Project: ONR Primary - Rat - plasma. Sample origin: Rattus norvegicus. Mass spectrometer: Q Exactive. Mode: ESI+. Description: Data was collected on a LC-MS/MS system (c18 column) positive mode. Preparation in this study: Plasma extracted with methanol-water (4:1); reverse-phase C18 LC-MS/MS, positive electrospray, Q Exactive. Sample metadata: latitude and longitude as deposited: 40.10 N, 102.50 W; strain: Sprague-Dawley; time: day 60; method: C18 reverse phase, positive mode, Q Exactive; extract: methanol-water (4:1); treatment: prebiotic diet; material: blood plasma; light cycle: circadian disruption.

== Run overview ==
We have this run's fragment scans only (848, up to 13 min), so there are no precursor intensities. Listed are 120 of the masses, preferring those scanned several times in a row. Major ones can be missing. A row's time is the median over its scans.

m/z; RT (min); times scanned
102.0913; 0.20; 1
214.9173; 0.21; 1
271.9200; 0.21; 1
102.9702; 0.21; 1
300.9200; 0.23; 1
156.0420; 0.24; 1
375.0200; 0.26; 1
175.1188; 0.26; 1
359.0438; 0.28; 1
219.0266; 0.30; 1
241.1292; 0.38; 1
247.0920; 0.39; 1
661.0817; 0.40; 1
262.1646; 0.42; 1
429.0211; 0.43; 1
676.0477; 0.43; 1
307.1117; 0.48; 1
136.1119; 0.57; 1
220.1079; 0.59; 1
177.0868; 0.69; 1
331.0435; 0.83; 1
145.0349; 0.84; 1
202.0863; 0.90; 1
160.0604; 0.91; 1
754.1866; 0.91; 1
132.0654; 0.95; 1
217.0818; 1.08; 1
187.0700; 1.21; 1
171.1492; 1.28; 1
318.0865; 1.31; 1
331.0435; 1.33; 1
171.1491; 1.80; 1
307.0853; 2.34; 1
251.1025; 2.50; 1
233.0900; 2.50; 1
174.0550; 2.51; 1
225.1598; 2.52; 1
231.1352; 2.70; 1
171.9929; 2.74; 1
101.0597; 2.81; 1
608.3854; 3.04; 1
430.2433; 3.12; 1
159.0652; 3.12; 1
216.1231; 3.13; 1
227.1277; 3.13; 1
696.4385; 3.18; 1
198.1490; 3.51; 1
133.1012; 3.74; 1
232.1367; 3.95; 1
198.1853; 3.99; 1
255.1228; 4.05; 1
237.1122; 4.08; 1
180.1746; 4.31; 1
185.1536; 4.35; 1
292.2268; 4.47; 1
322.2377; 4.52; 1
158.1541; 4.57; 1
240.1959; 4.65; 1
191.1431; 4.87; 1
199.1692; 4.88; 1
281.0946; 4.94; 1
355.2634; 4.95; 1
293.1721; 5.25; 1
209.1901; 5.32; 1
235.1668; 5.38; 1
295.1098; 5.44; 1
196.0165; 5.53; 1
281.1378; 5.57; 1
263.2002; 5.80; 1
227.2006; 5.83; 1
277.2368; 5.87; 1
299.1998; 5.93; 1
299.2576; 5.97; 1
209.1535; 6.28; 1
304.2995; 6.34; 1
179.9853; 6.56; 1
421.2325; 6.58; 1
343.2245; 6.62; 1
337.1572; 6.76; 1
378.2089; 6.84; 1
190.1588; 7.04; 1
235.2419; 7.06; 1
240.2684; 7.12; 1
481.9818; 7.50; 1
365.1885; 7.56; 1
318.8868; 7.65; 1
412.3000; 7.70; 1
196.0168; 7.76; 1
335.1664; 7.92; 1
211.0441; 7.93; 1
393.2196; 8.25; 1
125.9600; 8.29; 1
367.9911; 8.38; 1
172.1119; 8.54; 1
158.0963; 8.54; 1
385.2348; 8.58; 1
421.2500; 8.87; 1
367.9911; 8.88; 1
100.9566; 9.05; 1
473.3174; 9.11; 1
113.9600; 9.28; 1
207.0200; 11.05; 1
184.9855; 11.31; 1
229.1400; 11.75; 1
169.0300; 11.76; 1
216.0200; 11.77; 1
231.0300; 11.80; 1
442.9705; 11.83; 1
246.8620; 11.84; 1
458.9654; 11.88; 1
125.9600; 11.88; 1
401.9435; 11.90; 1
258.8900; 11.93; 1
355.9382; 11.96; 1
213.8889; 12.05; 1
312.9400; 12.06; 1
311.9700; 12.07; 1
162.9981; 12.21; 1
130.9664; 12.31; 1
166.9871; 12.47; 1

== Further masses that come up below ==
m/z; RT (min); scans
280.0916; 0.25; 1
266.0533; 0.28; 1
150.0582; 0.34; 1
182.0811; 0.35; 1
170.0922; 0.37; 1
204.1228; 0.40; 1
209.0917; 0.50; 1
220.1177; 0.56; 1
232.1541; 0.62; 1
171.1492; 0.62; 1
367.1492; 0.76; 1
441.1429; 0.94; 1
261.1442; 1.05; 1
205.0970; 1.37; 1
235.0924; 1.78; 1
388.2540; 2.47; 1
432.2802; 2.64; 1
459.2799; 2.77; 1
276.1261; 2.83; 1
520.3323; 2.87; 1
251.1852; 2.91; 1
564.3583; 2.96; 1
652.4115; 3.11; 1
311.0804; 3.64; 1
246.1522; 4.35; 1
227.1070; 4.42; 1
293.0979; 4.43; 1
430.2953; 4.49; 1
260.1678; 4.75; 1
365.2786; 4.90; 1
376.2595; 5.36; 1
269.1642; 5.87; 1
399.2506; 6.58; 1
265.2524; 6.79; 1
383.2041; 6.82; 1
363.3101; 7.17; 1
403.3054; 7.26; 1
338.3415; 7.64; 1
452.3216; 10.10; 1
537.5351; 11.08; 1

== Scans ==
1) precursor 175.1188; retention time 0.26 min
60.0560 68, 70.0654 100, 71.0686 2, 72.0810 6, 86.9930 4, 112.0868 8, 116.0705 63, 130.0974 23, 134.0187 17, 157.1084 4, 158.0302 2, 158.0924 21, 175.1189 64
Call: Neutral formula C6H14N4O2 ([M+H]+); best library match Arginine, SMILES C(CCC(N)C(=O)O)NC(=N)N. A positional isomer or stereoisomer could give the same spectrum. Class: Organic acids and derivatives / Carboxylic acids and derivatives.
Assigned peaks:
175.1189 = C6H15N4O2+ (precursor)
158.0924 = C6H12N3O2+ (NH3 lost)
157.1084 = C6H13N4O+ (H2O lost)
130.0974 = C5H12N3O+ (CH3NO lost)
116.0705 = C5H10NO2+ from *CCCC(N)C(=O)O
112.0868 = C5H10N3+ (CH5NO2 lost)
72.0810 = C4H10N+
70.0654 = C4H8N+

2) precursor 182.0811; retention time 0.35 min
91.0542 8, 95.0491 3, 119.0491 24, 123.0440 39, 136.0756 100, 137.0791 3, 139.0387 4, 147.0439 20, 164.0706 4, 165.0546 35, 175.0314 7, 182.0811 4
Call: Putatively Tyrosine (C9H11NO3, [M+H]+): NC(Cc1ccc(O)cc1)C(=O)O Regioisomers cannot be ruled out by MS2.
Assigned peaks:
182.0811 = C9H12NO3+ (precursor)
165.0546 = C9H9O3+ (NH3 lost)
147.0439 = C9H7O2+ (H2O + NH3 lost)
136.0756 = C8H10NO+ (CH2O2 lost)
123.0440 = C7H7O2+ (C2H5NO lost)
119.0491 = C8H7O+ (CH5NO2 lost)
95.0491 = C6H7O+ (C3H5NO2 lost)
91.0542 = C7H7+ (C2H5NO3 lost)

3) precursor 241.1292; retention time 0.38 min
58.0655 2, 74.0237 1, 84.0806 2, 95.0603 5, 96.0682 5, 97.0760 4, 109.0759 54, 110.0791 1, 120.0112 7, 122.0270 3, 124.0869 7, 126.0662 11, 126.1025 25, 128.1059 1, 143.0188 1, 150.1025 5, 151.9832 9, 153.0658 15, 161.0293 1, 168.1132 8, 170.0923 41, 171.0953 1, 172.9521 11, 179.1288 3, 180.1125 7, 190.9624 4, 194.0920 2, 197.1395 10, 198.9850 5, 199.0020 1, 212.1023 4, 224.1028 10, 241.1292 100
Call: C10H16N4O3, seen as [M+H]+. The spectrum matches Anserine, Cn1cncc1CC(N=C(O)CCN)C(=O)O (MSI level 2). Class: Organic acids and derivatives / Peptidomimetics.
Assigned peaks:
241.1292 = C10H17N4O3+ (precursor)
224.1028 = C10H14N3O3+ (NH3 lost)
212.1023 = C9H14N3O3+ (CH3N lost)
197.1395 = C9H17N4O+ (CO2 lost)
194.0920 = C9H12N3O2+ (CH5NO lost)
180.1125 = C9H14N3O+ (CH3NO2 lost)
179.1288 = C9H15N4+ (CH2O3 lost)
170.0923 = C7H12N3O2+ (C3H5NO lost)
168.1132 = C8H14N3O+ (C2H3NO2 lost)
153.0658 = C7H9N2O2+ from *C(Cc1cncn1C)C(=O)O
150.1025 = C8H12N3+ (C2H5NO3 lost)
126.1025 = C6H12N3+
124.0869 = C6H10N3+
109.0759 = C6H9N2+
97.0760 = C5H9N2+ from *Cc1cncn1C
95.0603 = C5H7N2+ from *Cc1cncn1C
58.0655 = C3H8N+

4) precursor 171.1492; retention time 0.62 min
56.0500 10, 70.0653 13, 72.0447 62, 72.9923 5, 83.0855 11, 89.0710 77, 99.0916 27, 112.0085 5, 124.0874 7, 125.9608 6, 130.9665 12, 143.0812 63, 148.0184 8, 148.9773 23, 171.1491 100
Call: Tentatively 3-Cyclohexyl-1,1-dimethylurea, CN(C)C(=O)NC1CCCCC1 (C9H18N2O, [M+H]+).
Assigned peaks:
171.1491 = C9H19N2O+ (precursor)
99.0916 = C5H11N2+ (C4H8O lost)
89.0710 = C3H9N2O+ (C6H10 lost)
83.0855 = C6H11+ (C3H8N2O lost)
72.0447 = C3H6NO+ (C6H13N lost)
70.0653 = C4H8N+
56.0500 = C3H6N+
Possible structures for C9H18N2O [M+H]+ (probability):
3-Cyclohexyl-1,1-dimethylurea, CN(C)C(=O)NC1CCCCC1, p=53%
not listed, p=47%

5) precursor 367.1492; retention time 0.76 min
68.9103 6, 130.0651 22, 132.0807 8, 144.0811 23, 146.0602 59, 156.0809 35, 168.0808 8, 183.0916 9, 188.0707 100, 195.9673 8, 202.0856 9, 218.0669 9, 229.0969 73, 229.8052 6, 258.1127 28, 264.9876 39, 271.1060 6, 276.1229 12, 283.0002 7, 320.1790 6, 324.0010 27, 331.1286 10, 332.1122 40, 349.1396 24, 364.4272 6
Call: [M+H]+ of C17H22N2O7; probably 1-beta-D-Glucopyranosyl-L-tryptophan, NC(Cc1cn(C2OC(CO)C(O)C(O)C2O)c2ccccc12)C(=O)O or a near isomer.
Assigned peaks:
349.1396 = C17H21N2O6+ (H2O lost)
332.1122 = C17H18NO6+ (H2O + NH3 lost)
331.1286 = C17H19N2O5+ (2 H2O lost)
276.1229 = C15H18NO4+ (C2H5NO3 lost)
258.1127 = C15H16NO3+
229.0969 = C13H13N2O2+
218.0669 = C8H12NO6+
202.0856 = C12H12NO2+
188.0707 = C11H10NO2+
183.0916 = C12H11N2+
168.0808 = C12H10N+
156.0809 = C11H10N+
146.0602 = C9H8NO+
144.0811 = C10H10N+
132.0807 = C9H10N+
130.0651 = C9H8N+

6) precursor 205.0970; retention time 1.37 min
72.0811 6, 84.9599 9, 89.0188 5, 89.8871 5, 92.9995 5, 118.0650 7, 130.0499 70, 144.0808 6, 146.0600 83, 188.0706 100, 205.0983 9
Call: Likely Tryptophan, NC(Cc1c[nH]c2ccccc12)C(=O)O (C11H12N2O2, [M+H]+). Class: Indoles and derivatives.
Assigned peaks:
205.0983 = C11H13N2O2+ (precursor)
188.0706 = C11H10NO2+ (NH3 lost)
146.0600 = C9H8NO+ (C2H5NO lost)
144.0808 = C10H10N+ (CH3NO2 lost)
118.0650 = C8H8N+ from *c1c[nH]c2ccccc12
Possible structures for C11H12N2O2 [M+H]+ (probability):
Tryptophan, NC(Cc1c[nH]c2ccccc12)C(=O)O, p=89%
not listed, p=11%

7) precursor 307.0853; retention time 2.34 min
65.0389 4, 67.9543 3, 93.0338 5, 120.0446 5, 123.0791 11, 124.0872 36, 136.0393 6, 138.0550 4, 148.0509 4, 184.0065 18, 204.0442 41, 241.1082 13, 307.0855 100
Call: Likely Cc1cc(C)nc(NS(=O)(=O)c2ccc(NC=O)cc2)n1 (C13H14N4O3S, [M+H]+). Class: Benzene and substituted derivatives.
Assigned peaks:
307.0855 = C13H15N4O3S+ (precursor)
241.1082 = C13H13N4O+ (H2O2S lost)
204.0442 = C6H10N3O3S+
184.0065 = C7H6NO3S+ from *S(=O)(=O)c1ccc(NC=O)cc1
148.0509 = C7H6N3O+
138.0550 = C7H8NO2+
136.0393 = C7H6NO2+
124.0872 = C6H10N3+ from *Nc1nc(C)cc(C)n1
123.0791 = C6H9N3+•
120.0446 = C7H6NO+ from *c1ccc(NC=O)cc1
93.0338 = C6H5O+
65.0389 = C5H5+
Possible structures for C13H14N4O3S [M+H]+ (probability):
Cc1cc(C)nc(NS(=O)(=O)c2ccc(NC=O)cc2)n1, p=73%
not listed, p=27%

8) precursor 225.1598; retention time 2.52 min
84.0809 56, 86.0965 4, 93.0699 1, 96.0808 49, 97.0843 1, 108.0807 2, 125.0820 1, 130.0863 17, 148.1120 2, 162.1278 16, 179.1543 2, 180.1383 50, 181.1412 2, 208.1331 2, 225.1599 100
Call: Tentatively 2-amino-6-(2,5-dimethylpyrrol-1-yl)hexanoic acid, Cc1ccc(C)n1CCCCC(N)C(=O)O (C12H20N2O2, [M+H]+). Class: Carboxylic acids and derivatives.
Assigned peaks:
225.1599 = C12H21N2O2+ (precursor)
180.1383 = C11H18NO+ (CH3NO lost)
162.1278 = C11H16N+ (CH5NO2 lost)
130.0863 = C6H12NO2+ (C6H9N lost)
108.0807 = C7H10N+
96.0808 = C6H10N+
86.0965 = C5H12N+
84.0809 = C5H10N+
Possible structures for C12H20N2O2 [M+H]+ (probability):
2-amino-6-(2,5-dimethylpyrrol-1-yl)hexanoic acid, Cc1ccc(C)n1CCCCC(N)C(=O)O, p=70%
not listed, p=30%

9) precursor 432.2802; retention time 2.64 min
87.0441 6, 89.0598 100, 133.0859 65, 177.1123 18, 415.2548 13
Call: Likely Nonaethylene glycol, OCCOCCOCCOCCOCCOCCOCCOCCOCCO (C18H38O10, [M+NH4]+). Class: Organooxygen compounds.
Assigned peaks:
415.2548 = C18H39O10+ (NH3 lost)
177.1123 = C8H17O4+ from *CCOCCOCCOCCO
133.0859 = C6H13O3+ from *CCOCCOCCO
89.0598 = C4H9O2+ from *CCOCCO
87.0441 = C4H7O2+
Possible structures for C18H38O10 [M+NH4]+ (probability):
Nonaethylene glycol, OCCOCCOCCOCCOCCOCCOCCOCCOCCO, p=88%
not listed, p=12%

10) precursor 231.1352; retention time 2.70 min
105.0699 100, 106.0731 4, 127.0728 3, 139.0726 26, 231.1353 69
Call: Tentatively 2-N-[(2-methylphenyl)methyl]-1,3,5-triazine-2,4,6-triamine, Cc1ccccc1CNc1nc(N)nc(N)n1 (C11H14N6, [M+H]+). Class: Benzene and substituted derivatives.
Possible structures for C11H14N6 [M+H]+ (probability):
2-N-[(2-methylphenyl)methyl]-1,3,5-triazine-2,4,6-triamine, Cc1ccccc1CNc1nc(N)nc(N)n1, p=51%
2-N-[(4-methylphenyl)methyl]-1,3,5-triazine-2,4,6-triamine, Cc1ccc(CNc2nc(N)nc(N)n2)cc1, p=4%
not listed, p=45%

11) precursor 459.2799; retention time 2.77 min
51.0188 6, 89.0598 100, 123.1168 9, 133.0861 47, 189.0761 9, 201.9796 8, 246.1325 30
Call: Likely decaethylene glycol, OCCOCCOCCOCCOCCOCCOCCOCCOCCOCCO (C20H42O11, [M+H]+). Class: Organooxygen compounds.
Assigned peaks:
189.0761 = C8H13O5+
133.0861 = C6H13O3+ from *CCOCCOCCO
123.1168 = C9H15+
89.0598 = C4H9O2+ from *CCOCCO
Possible structures for C20H42O11 [M+H]+ (probability):
decaethylene glycol, OCCOCCOCCOCCOCCOCCOCCOCCOCCOCCO, p=86%
not listed, p=14%

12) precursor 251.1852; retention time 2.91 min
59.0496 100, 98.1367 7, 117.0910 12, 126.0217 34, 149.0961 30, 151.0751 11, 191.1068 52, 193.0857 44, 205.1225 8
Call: Tentatively Tetrapropylene glycol, CC(O)COC(C)COC(C)COC(C)CO (C12H26O5, [M+H]+). Class: Organooxygen compounds.
Assigned peaks:
149.0961 = C10H13O+
117.0910 = C6H13O2+
59.0496 = C3H7O+
Possible structures for C12H26O5 [M+H]+ (probability):
Tetrapropylene glycol, CC(O)COC(C)COC(C)COC(C)CO, p=57%
CC(O)COC(C)COCC(C)OCC(C)O, p=5%
3-[3-[3-(3-hydroxypropoxy)propoxy]propoxy]propan-1-ol, OCCCOCCCOCCCOCCCO, p=4%
1-[2-[2-(2-hydroxypropoxy)propoxy]propoxy]propan-2-ol, CC(O)COCC(C)OCC(C)OCC(C)O, p=3%
CC(O)COCC(C)OC(C)COCC(C)O, p=3%
not listed, p=28%

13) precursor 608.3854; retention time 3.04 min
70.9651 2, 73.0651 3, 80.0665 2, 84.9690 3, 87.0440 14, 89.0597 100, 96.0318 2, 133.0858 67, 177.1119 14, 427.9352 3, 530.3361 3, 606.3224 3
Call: [M+NH4]+ of C26H54O14: HO-PEG13-OH, OCCOCCOCCOCCOCCOCCOCCOCCOCCOCCOCCOCCOCCO. Class: Organooxygen compounds.
Assigned peaks:
177.1119 = C8H17O4+ from *CCOCCOCCOCCO
133.0858 = C6H13O3+ from *CCOCCOCCO
89.0597 = C4H9O2+ from *CCOCCO
87.0440 = C4H7O2+
Possible structures for C26H54O14 [M+NH4]+ (probability):
HO-PEG13-OH, OCCOCCOCCOCCOCCOCCOCCOCCOCCOCCOCCOCCOCCO, p=96%
not listed, p=4%

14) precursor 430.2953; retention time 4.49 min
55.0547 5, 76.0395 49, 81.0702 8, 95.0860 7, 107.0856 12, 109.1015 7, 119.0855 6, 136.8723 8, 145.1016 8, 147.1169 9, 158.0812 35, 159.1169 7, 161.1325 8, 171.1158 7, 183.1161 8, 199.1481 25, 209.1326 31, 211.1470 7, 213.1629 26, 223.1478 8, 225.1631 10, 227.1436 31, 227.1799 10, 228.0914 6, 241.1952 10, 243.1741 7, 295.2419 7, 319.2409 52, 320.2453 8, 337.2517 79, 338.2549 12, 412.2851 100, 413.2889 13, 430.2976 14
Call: Neutral formula C26H43NO6 ([M+H-2H2O]+); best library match glycocholic acid, SMILES C1CC(O)CC2CC(O)C3C(CC(O)C4(C)C(C(C)CCC(=O)NCC(=O)O)CCC34)C12C.
Assigned peaks:
430.2976 = C26H40NO4+ (precursor)
412.2851 = C26H38NO3+ (H2O lost)
337.2517 = C24H33O+ (C2H7NO3 lost)
295.2419 = C22H31+
243.1741 = C17H23O+
241.1952 = C18H25+
227.1799 = C17H23+
227.1436 = C16H19O+
225.1631 = C17H21+
223.1478 = C17H19+
213.1629 = C16H21+
209.1326 = C16H17+
199.1481 = C15H19+
183.1161 = C14H15+
161.1325 = C12H17+
159.1169 = C12H15+
158.0812 = C7H12NO3+ from *C(C)CCC(=O)NCC(=O)O
147.1169 = C11H15+
145.1016 = C11H13+
119.0855 = C9H11+
109.1015 = C8H13+
107.0856 = C8H11+
95.0860 = C7H11+
81.0702 = C6H9+
76.0395 = C2H6NO2+

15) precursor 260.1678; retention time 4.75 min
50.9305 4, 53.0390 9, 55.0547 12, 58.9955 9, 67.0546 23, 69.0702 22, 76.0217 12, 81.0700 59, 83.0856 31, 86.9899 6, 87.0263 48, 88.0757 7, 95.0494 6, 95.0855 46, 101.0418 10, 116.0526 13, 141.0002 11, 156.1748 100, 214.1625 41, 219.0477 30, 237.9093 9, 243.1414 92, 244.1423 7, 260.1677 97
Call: Tentatively 2-nonyl-1,3-thiazolidine-4-carboxylic acid, CCCCCCCCCC1NC(C(=O)O)CS1 (C13H25NO2S, [M+H]+). Class: Carboxylic acids and derivatives.
Assigned peaks:
260.1677 = C13H26NO2S+ (precursor)
243.1414 = C13H23O2S+ (NH3 lost)
214.1625 = C12H24NS+ (CH2O2 lost)
156.1748 = C10H22N+
116.0526 = C5H10NS+
101.0418 = C5H9S+
95.0855 = C7H11+
95.0494 = C6H7O+
88.0757 = C4H10NO+
87.0263 = C4H7S+
86.9899 = C3H3OS+
83.0856 = C6H11+
81.0700 = C6H9+
76.0217 = C2H6NS+
69.0702 = C5H9+
67.0546 = C5H7+
58.9955 = C2H3S+
55.0547 = C4H7+
53.0390 = C4H5+
Possible structures for C13H25NO2S [M+H]+ (probability):
2-nonyl-1,3-thiazolidine-4-carboxylic acid, CCCCCCCCCC1NC(C(=O)O)CS1, p=56%
not listed, p=44%

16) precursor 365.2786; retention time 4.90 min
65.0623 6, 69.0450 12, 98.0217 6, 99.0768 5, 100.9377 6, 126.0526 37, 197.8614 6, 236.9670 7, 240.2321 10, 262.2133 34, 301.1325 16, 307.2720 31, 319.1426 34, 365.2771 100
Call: [M+Na]+ of C19H38N2O3; probably Lauramidopropyl betaine, CCCCCCCCCCCC(=O)NCCC[N+](C)(C)CC(=O)[O-] or a near isomer. Class: Carboxylic acids and derivatives.
Assigned peaks:
365.2771 = C19H38N2NaO3+ (precursor)
307.2720 = C17H36N2NaO+ (C2H2O2 lost)
262.2133 = C15H29NNaO+
240.2321 = C15H30NO+
126.0526 = C4H9NNaO2+
98.0217 = C2H5NNaO2+
69.0450 = C3H5N2+

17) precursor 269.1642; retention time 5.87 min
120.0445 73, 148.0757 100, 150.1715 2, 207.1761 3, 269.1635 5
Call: Tentatively 1,3-diethyldiphenylurea, CCN(C(=O)N(CC)c1ccccc1)c1ccccc1 (C17H20N2O, [M+H]+). Class: Benzene and substituted derivatives.
Assigned peaks:
269.1635 = C17H21N2O+ (precursor)
148.0757 = C9H10NO+
120.0445 = C7H6NO+
Possible structures for C17H20N2O [M+H]+ (probability):
1,3-diethyldiphenylurea, CCN(C(=O)N(CC)c1ccccc1)c1ccccc1, p=55%
4-(ethylamino)-N-(4-ethylphenyl)benzamide, CCNc1ccc(C(=O)Nc2ccc(CC)cc2)cc1, p=6%
Michler`s ketone, CN(C)c1ccc(C(=O)c2ccc(N(C)C)cc2)cc1, p=4%
not listed, p=35%

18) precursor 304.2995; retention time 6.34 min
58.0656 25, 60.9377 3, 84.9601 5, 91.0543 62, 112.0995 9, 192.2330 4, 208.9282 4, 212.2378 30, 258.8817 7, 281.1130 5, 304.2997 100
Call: [M]+ of C21H38N: Benzododecinium, CCCCCCCCCCCC[N+](C)(C)Cc1ccccc1, or an isomer much like it. Class: Benzene and substituted derivatives.
Assigned peaks:
304.2997 = C21H38N+ (precursor)
212.2378 = C14H30N+ (C7H8 lost)
91.0543 = C7H7+
58.0656 = C3H8N+

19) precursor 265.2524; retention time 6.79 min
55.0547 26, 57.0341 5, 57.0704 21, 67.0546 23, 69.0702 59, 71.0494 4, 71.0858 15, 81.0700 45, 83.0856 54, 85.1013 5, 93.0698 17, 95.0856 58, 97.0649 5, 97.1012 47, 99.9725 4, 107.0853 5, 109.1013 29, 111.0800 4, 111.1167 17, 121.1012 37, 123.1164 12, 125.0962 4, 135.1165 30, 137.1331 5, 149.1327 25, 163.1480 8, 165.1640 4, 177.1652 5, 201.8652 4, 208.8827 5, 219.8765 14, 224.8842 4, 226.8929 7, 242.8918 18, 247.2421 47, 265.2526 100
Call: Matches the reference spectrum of FA 18:1: C18H34O2, ion [M+H-H2O]+. Compound class: fatty acid.
Assigned peaks:
265.2526 = C18H33O+ (precursor)
247.2421 = C18H31+ (H2O lost)
165.1640 = C12H21+
163.1480 = C12H19+
149.1327 = C11H17+
137.1331 = C10H17+
135.1165 = C10H15+
125.0962 = C8H13O+
123.1164 = C9H15+
121.1012 = C9H13+
111.1167 = C8H15+
111.0800 = C7H11O+
109.1013 = C8H13+
107.0853 = C8H11+
97.1012 = C7H13+
97.0649 = C6H9O+
95.0856 = C7H11+
93.0698 = C7H9+
85.1013 = C6H13+
83.0856 = C6H11+
81.0700 = C6H9+
71.0858 = C5H11+
71.0494 = C4H7O+
69.0702 = C5H9+
67.0546 = C5H7+
57.0704 = C4H9+
57.0341 = C3H5O+
55.0547 = C4H7+

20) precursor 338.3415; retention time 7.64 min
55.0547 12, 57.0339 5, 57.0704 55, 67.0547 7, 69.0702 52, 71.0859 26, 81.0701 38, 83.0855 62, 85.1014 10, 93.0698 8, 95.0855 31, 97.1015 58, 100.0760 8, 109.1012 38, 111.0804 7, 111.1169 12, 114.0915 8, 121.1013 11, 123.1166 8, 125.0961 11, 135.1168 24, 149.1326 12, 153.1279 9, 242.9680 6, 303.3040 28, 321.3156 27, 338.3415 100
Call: C22H43NO, seen as [M+H]+: FA 22:1 amide. Double-bond position and branching are not determined. (fatty acid amide).
Assigned peaks:
338.3415 = C22H44NO+ (precursor)
321.3156 = C22H41O+ (NH3 lost)
303.3040 = C22H39+ (H2O + NH3 lost)
149.1326 = C11H17+
135.1168 = C10H15+
125.0961 = C8H13O+
121.1013 = C9H13+
111.1169 = C8H15+
111.0804 = C7H11O+
109.1012 = C8H13+
100.0760 = C5H10NO+
97.1015 = C7H13+
95.0855 = C7H11+
93.0698 = C7H9+
83.0855 = C6H11+
81.0701 = C6H9+
71.0859 = C5H11+
69.0702 = C5H9+
67.0547 = C5H7+
57.0704 = C4H9+
55.0547 = C4H7+

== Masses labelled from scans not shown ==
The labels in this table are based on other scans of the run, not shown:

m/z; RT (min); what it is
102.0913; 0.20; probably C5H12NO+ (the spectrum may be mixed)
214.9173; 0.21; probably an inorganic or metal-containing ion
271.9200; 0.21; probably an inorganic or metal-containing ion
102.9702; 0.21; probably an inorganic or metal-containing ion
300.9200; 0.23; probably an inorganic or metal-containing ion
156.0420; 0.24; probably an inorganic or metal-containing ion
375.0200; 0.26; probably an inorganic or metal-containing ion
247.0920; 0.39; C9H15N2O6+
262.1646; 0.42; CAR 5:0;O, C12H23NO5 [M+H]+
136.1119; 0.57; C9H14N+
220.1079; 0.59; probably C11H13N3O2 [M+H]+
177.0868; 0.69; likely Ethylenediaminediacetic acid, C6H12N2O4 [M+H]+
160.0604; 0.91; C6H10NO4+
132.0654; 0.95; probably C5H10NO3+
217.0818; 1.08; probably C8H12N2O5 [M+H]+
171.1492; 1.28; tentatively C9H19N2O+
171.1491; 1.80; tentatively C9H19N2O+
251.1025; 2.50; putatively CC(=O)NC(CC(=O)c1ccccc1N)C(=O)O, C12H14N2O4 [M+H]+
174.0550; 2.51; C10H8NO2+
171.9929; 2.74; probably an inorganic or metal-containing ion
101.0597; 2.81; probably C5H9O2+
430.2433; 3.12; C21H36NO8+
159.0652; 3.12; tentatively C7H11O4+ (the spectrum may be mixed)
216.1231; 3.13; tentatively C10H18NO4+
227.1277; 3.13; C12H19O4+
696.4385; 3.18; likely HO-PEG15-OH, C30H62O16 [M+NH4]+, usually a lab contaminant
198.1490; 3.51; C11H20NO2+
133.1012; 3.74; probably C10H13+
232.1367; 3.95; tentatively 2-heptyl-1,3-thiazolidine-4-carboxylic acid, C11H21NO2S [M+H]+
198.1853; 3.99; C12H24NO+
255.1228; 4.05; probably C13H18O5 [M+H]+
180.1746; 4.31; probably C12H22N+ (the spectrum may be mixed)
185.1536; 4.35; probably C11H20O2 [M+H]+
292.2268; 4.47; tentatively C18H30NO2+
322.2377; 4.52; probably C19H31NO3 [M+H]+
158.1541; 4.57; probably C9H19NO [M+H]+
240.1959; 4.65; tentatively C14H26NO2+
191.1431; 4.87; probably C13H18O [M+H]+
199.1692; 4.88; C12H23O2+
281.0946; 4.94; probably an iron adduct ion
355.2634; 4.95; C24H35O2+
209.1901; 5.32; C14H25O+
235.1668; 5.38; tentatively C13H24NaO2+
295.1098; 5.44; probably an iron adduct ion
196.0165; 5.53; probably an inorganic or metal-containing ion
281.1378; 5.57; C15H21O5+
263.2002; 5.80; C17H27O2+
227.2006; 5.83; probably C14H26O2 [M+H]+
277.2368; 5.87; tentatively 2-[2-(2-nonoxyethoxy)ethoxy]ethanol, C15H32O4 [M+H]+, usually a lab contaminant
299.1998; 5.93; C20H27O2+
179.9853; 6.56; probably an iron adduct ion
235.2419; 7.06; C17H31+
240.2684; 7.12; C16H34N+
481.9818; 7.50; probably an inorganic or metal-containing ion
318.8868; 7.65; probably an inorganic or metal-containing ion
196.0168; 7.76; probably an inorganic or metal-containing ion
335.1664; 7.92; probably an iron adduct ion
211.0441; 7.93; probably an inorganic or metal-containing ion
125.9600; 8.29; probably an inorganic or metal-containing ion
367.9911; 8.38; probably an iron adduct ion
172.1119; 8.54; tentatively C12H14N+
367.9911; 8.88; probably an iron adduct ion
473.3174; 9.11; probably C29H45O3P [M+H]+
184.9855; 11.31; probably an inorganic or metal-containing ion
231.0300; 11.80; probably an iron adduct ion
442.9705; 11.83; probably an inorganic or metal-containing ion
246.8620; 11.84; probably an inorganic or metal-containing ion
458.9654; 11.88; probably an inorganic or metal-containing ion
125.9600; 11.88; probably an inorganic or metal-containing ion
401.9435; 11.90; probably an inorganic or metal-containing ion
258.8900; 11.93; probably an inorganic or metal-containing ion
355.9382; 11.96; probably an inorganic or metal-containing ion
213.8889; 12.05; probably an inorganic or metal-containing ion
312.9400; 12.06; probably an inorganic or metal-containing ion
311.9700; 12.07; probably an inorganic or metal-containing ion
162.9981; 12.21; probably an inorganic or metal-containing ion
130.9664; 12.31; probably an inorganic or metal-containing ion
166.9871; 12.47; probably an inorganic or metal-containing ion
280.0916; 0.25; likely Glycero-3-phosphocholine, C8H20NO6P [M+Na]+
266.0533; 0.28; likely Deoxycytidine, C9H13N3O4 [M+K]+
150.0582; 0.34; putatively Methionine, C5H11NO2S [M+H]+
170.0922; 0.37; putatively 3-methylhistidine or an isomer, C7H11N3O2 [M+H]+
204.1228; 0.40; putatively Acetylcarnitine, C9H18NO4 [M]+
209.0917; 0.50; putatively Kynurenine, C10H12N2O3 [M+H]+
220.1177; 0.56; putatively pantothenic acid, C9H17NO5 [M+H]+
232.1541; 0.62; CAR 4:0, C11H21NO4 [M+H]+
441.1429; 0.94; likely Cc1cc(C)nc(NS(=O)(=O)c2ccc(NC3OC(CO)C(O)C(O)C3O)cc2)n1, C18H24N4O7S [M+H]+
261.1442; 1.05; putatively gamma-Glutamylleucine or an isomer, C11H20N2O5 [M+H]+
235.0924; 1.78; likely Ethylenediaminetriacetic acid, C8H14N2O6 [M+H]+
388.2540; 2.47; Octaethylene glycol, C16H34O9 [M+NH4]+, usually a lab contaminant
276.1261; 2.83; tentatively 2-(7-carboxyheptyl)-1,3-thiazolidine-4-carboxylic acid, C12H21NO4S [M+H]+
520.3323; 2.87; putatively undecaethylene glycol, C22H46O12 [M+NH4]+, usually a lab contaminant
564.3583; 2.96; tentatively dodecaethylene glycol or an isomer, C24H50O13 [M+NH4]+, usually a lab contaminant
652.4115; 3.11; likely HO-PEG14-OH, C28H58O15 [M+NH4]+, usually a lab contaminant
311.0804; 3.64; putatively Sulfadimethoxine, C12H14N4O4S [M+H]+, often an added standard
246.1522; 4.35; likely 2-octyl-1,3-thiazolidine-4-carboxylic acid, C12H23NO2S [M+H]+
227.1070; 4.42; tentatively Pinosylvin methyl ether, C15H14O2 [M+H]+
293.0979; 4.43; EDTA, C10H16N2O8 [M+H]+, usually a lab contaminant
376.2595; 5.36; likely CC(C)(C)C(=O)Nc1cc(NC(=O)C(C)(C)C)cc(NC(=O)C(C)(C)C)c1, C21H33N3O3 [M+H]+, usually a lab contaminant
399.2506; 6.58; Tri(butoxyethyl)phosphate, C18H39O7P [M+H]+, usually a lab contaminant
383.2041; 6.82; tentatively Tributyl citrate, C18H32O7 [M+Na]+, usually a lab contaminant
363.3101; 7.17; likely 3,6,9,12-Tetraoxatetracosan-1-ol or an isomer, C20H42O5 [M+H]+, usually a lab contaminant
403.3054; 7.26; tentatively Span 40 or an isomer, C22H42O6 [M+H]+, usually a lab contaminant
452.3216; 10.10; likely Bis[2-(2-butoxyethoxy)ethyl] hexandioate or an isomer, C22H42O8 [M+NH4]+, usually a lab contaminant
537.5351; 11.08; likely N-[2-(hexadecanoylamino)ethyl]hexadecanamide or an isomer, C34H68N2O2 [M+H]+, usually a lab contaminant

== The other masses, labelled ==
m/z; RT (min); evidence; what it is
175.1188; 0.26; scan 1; putatively Arginine, C6H14N4O2 [M+H]+
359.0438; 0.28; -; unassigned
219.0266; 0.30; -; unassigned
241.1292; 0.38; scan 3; putatively Anserine, C10H16N4O3 [M+H]+
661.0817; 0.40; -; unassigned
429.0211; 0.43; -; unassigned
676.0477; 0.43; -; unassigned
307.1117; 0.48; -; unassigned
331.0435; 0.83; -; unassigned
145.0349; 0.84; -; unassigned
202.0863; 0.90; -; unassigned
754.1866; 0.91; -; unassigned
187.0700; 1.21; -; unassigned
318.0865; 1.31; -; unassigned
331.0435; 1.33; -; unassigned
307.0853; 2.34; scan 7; likely Cc1cc(C)nc(NS(=O)(=O)c2ccc(NC=O)cc2)n1, C13H14N4O3S [M+H]+
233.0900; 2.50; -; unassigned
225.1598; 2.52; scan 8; tentatively 2-amino-6-(2,5-dimethylpyrrol-1-yl)hexanoic acid, C12H20N2O2 [M+H]+
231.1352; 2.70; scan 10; tentatively 2-N-[(2-methylphenyl)methyl]-1,3,5-triazine-2,4,6-triamine, C11H14N6 [M+H]+
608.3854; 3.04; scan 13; HO-PEG13-OH, C26H54O14 [M+NH4]+, usually a lab contaminant
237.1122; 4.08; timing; probably [M+H-H2O]+ of the molecule that gives 255.1228 (C13H18O5)
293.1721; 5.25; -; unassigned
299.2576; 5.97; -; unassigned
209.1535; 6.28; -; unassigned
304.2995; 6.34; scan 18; Benzododecinium or an isomer, C21H38N [M]+, usually a lab contaminant
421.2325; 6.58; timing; probably [M+Na]+ of the molecule that gives 399.2506 (Tri(butoxyethyl)phosphate), usually a lab contaminant
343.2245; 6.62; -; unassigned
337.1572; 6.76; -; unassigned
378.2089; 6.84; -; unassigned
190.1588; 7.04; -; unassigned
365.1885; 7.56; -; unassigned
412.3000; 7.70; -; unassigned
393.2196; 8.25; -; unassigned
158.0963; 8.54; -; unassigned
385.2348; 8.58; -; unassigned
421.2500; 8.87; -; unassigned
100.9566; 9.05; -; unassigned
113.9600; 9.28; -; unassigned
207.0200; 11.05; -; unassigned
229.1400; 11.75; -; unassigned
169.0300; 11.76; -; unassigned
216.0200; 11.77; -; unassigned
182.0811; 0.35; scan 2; putatively Tyrosine, C9H11NO3 [M+H]+
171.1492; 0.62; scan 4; tentatively 3-Cyclohexyl-1,1-dimethylurea, C9H18N2O [M+H]+
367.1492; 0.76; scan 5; likely 1-beta-D-Glucopyranosyl-L-tryptophan or an isomer, C17H22N2O7 [M+H]+
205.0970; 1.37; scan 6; likely Tryptophan, C11H12N2O2 [M+H]+
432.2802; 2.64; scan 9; likely Nonaethylene glycol, C18H38O10 [M+NH4]+, usually a lab contaminant
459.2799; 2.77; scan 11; likely decaethylene glycol, C20H42O11 [M+H]+, usually a lab contaminant
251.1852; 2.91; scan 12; tentatively Tetrapropylene glycol, C12H26O5 [M+H]+, usually a lab contaminant
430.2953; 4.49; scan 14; putatively glycocholic acid, C26H43NO6 [M+H-2H2O]+
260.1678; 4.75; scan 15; tentatively 2-nonyl-1,3-thiazolidine-4-carboxylic acid, C13H25NO2S [M+H]+
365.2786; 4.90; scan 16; likely Lauramidopropyl betaine or an isomer, C19H38N2O3 [M+Na]+, usually a lab contaminant
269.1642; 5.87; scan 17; tentatively 1,3-diethyldiphenylurea, C17H20N2O [M+H]+, usually a lab contaminant
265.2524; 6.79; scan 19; putatively FA 18:1, C18H34O2 [M+H-H2O]+
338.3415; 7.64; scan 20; putatively FA 22:1 amide, C22H43NO [M+H]+, usually a lab contaminant

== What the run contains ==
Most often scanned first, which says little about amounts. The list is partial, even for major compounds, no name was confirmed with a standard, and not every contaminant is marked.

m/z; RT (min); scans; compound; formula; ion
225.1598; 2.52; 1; tentatively 2-amino-6-(2,5-dimethylpyrrol-1-yl)hexanoic acid; C12H20N2O2; [M+H]+
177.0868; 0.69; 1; likely Ethylenediaminediacetic acid; C6H12N2O4; [M+H]+
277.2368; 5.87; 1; tentatively 2-[2-(2-nonoxyethoxy)ethoxy]ethanol, usually a lab contaminant; C15H32O4; [M+H]+
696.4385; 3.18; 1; likely HO-PEG15-OH, usually a lab contaminant; C30H62O16; [M+NH4]+
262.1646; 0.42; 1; CAR 5:0;O; C12H23NO5; [M+H]+
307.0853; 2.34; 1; likely Cc1cc(C)nc(NS(=O)(=O)c2ccc(NC=O)cc2)n1; C13H14N4O3S; [M+H]+
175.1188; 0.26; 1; putatively Arginine; C6H14N4O2; [M+H]+
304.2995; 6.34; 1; Benzododecinium or an isomer, usually a lab contaminant; C21H38N; [M]+
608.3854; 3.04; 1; HO-PEG13-OH, usually a lab contaminant; C26H54O14; [M+NH4]+
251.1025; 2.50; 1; putatively CC(=O)NC(CC(=O)c1ccccc1N)C(=O)O; C12H14N2O4; [M+H]+
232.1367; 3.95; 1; tentatively 2-heptyl-1,3-thiazolidine-4-carboxylic acid; C11H21NO2S; [M+H]+
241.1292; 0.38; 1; putatively Anserine; C10H16N4O3; [M+H]+
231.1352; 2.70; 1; tentatively 2-N-[(2-methylphenyl)methyl]-1,3,5-triazine-2,4,6-triamine; C11H14N6; [M+H]+
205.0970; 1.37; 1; likely Tryptophan; C11H12N2O2; [M+H]+
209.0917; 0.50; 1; putatively Kynurenine; C10H12N2O3; [M+H]+
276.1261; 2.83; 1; tentatively 2-(7-carboxyheptyl)-1,3-thiazolidine-4-carboxylic acid; C12H21NO4S; [M+H]+
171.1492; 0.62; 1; tentatively 3-Cyclohexyl-1,1-dimethylurea; C9H18N2O; [M+H]+
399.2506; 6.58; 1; Tri(butoxyethyl)phosphate, usually a lab contaminant; C18H39O7P; [M+H]+
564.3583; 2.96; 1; tentatively dodecaethylene glycol or an isomer, usually a lab contaminant; C24H50O13; [M+NH4]+
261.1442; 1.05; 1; putatively gamma-Glutamylleucine or an isomer; C11H20N2O5; [M+H]+
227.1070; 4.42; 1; tentatively Pinosylvin methyl ether; C15H14O2; [M+H]+
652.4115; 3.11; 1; likely HO-PEG14-OH, usually a lab contaminant; C28H58O15; [M+NH4]+
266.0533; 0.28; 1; likely Deoxycytidine; C9H13N3O4; [M+K]+
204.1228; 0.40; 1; putatively Acetylcarnitine; C9H18NO4; [M]+
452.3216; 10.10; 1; likely Bis[2-(2-butoxyethoxy)ethyl] hexandioate or an isomer, usually a lab contaminant; C22H42O8; [M+NH4]+
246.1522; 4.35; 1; likely 2-octyl-1,3-thiazolidine-4-carboxylic acid; C12H23NO2S; [M+H]+
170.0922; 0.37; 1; putatively 3-methylhistidine or an isomer; C7H11N3O2; [M+H]+
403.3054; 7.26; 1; tentatively Span 40 or an isomer, usually a lab contaminant; C22H42O6; [M+H]+
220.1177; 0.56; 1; putatively pantothenic acid; C9H17NO5; [M+H]+
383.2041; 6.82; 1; tentatively Tributyl citrate, usually a lab contaminant; C18H32O7; [M+Na]+
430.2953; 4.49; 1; putatively glycocholic acid; C26H43NO6; [M+H-2H2O]+
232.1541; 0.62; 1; CAR 4:0; C11H21NO4; [M+H]+
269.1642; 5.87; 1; tentatively 1,3-diethyldiphenylurea, usually a lab contaminant; C17H20N2O; [M+H]+
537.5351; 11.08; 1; likely N-[2-(hexadecanoylamino)ethyl]hexadecanamide or an isomer, usually a lab contaminant; C34H68N2O2; [M+H]+
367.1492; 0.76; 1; likely 1-beta-D-Glucopyranosyl-L-tryptophan or an isomer; C17H22N2O7; [M+H]+
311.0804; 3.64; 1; putatively Sulfadimethoxine, often an added standard; C12H14N4O4S; [M+H]+
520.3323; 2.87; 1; putatively undecaethylene glycol, usually a lab contaminant; C22H46O12; [M+NH4]+
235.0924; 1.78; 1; likely Ethylenediaminetriacetic acid; C8H14N2O6; [M+H]+
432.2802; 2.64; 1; likely Nonaethylene glycol, usually a lab contaminant; C18H38O10; [M+NH4]+
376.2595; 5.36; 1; likely CC(C)(C)C(=O)Nc1cc(NC(=O)C(C)(C)C)cc(NC(=O)C(C)(C)C)c1, usually a lab contaminant; C21H33N3O3; [M+H]+
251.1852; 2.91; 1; tentatively Tetrapropylene glycol, usually a lab contaminant; C12H26O5; [M+H]+
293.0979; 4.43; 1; EDTA, usually a lab contaminant; C10H16N2O8; [M+H]+
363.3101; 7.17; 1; likely 3,6,9,12-Tetraoxatetracosan-1-ol or an isomer, usually a lab contaminant; C20H42O5; [M+H]+
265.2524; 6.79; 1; putatively FA 18:1; C18H34O2; [M+H-H2O]+
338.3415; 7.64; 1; putatively FA 22:1 amide, usually a lab contaminant; C22H43NO; [M+H]+
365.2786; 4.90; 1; likely Lauramidopropyl betaine or an isomer, usually a lab contaminant; C19H38N2O3; [M+Na]+
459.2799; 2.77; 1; likely decaethylene glycol, usually a lab contaminant; C20H42O11; [M+H]+
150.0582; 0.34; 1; putatively Methionine; C5H11NO2S; [M+H]+
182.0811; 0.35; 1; putatively Tyrosine; C9H11NO3; [M+H]+
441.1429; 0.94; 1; likely Cc1cc(C)nc(NS(=O)(=O)c2ccc(NC3OC(CO)C(O)C(O)C3O)cc2)n1; C18H24N4O7S; [M+H]+
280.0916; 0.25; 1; likely Glycero-3-phosphocholine; C8H20NO6P; [M+Na]+
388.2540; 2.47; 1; Octaethylene glycol, usually a lab contaminant; C16H34O9; [M+NH4]+
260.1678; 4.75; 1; tentatively 2-nonyl-1,3-thiazolidine-4-carboxylic acid; C13H25NO2S; [M+H]+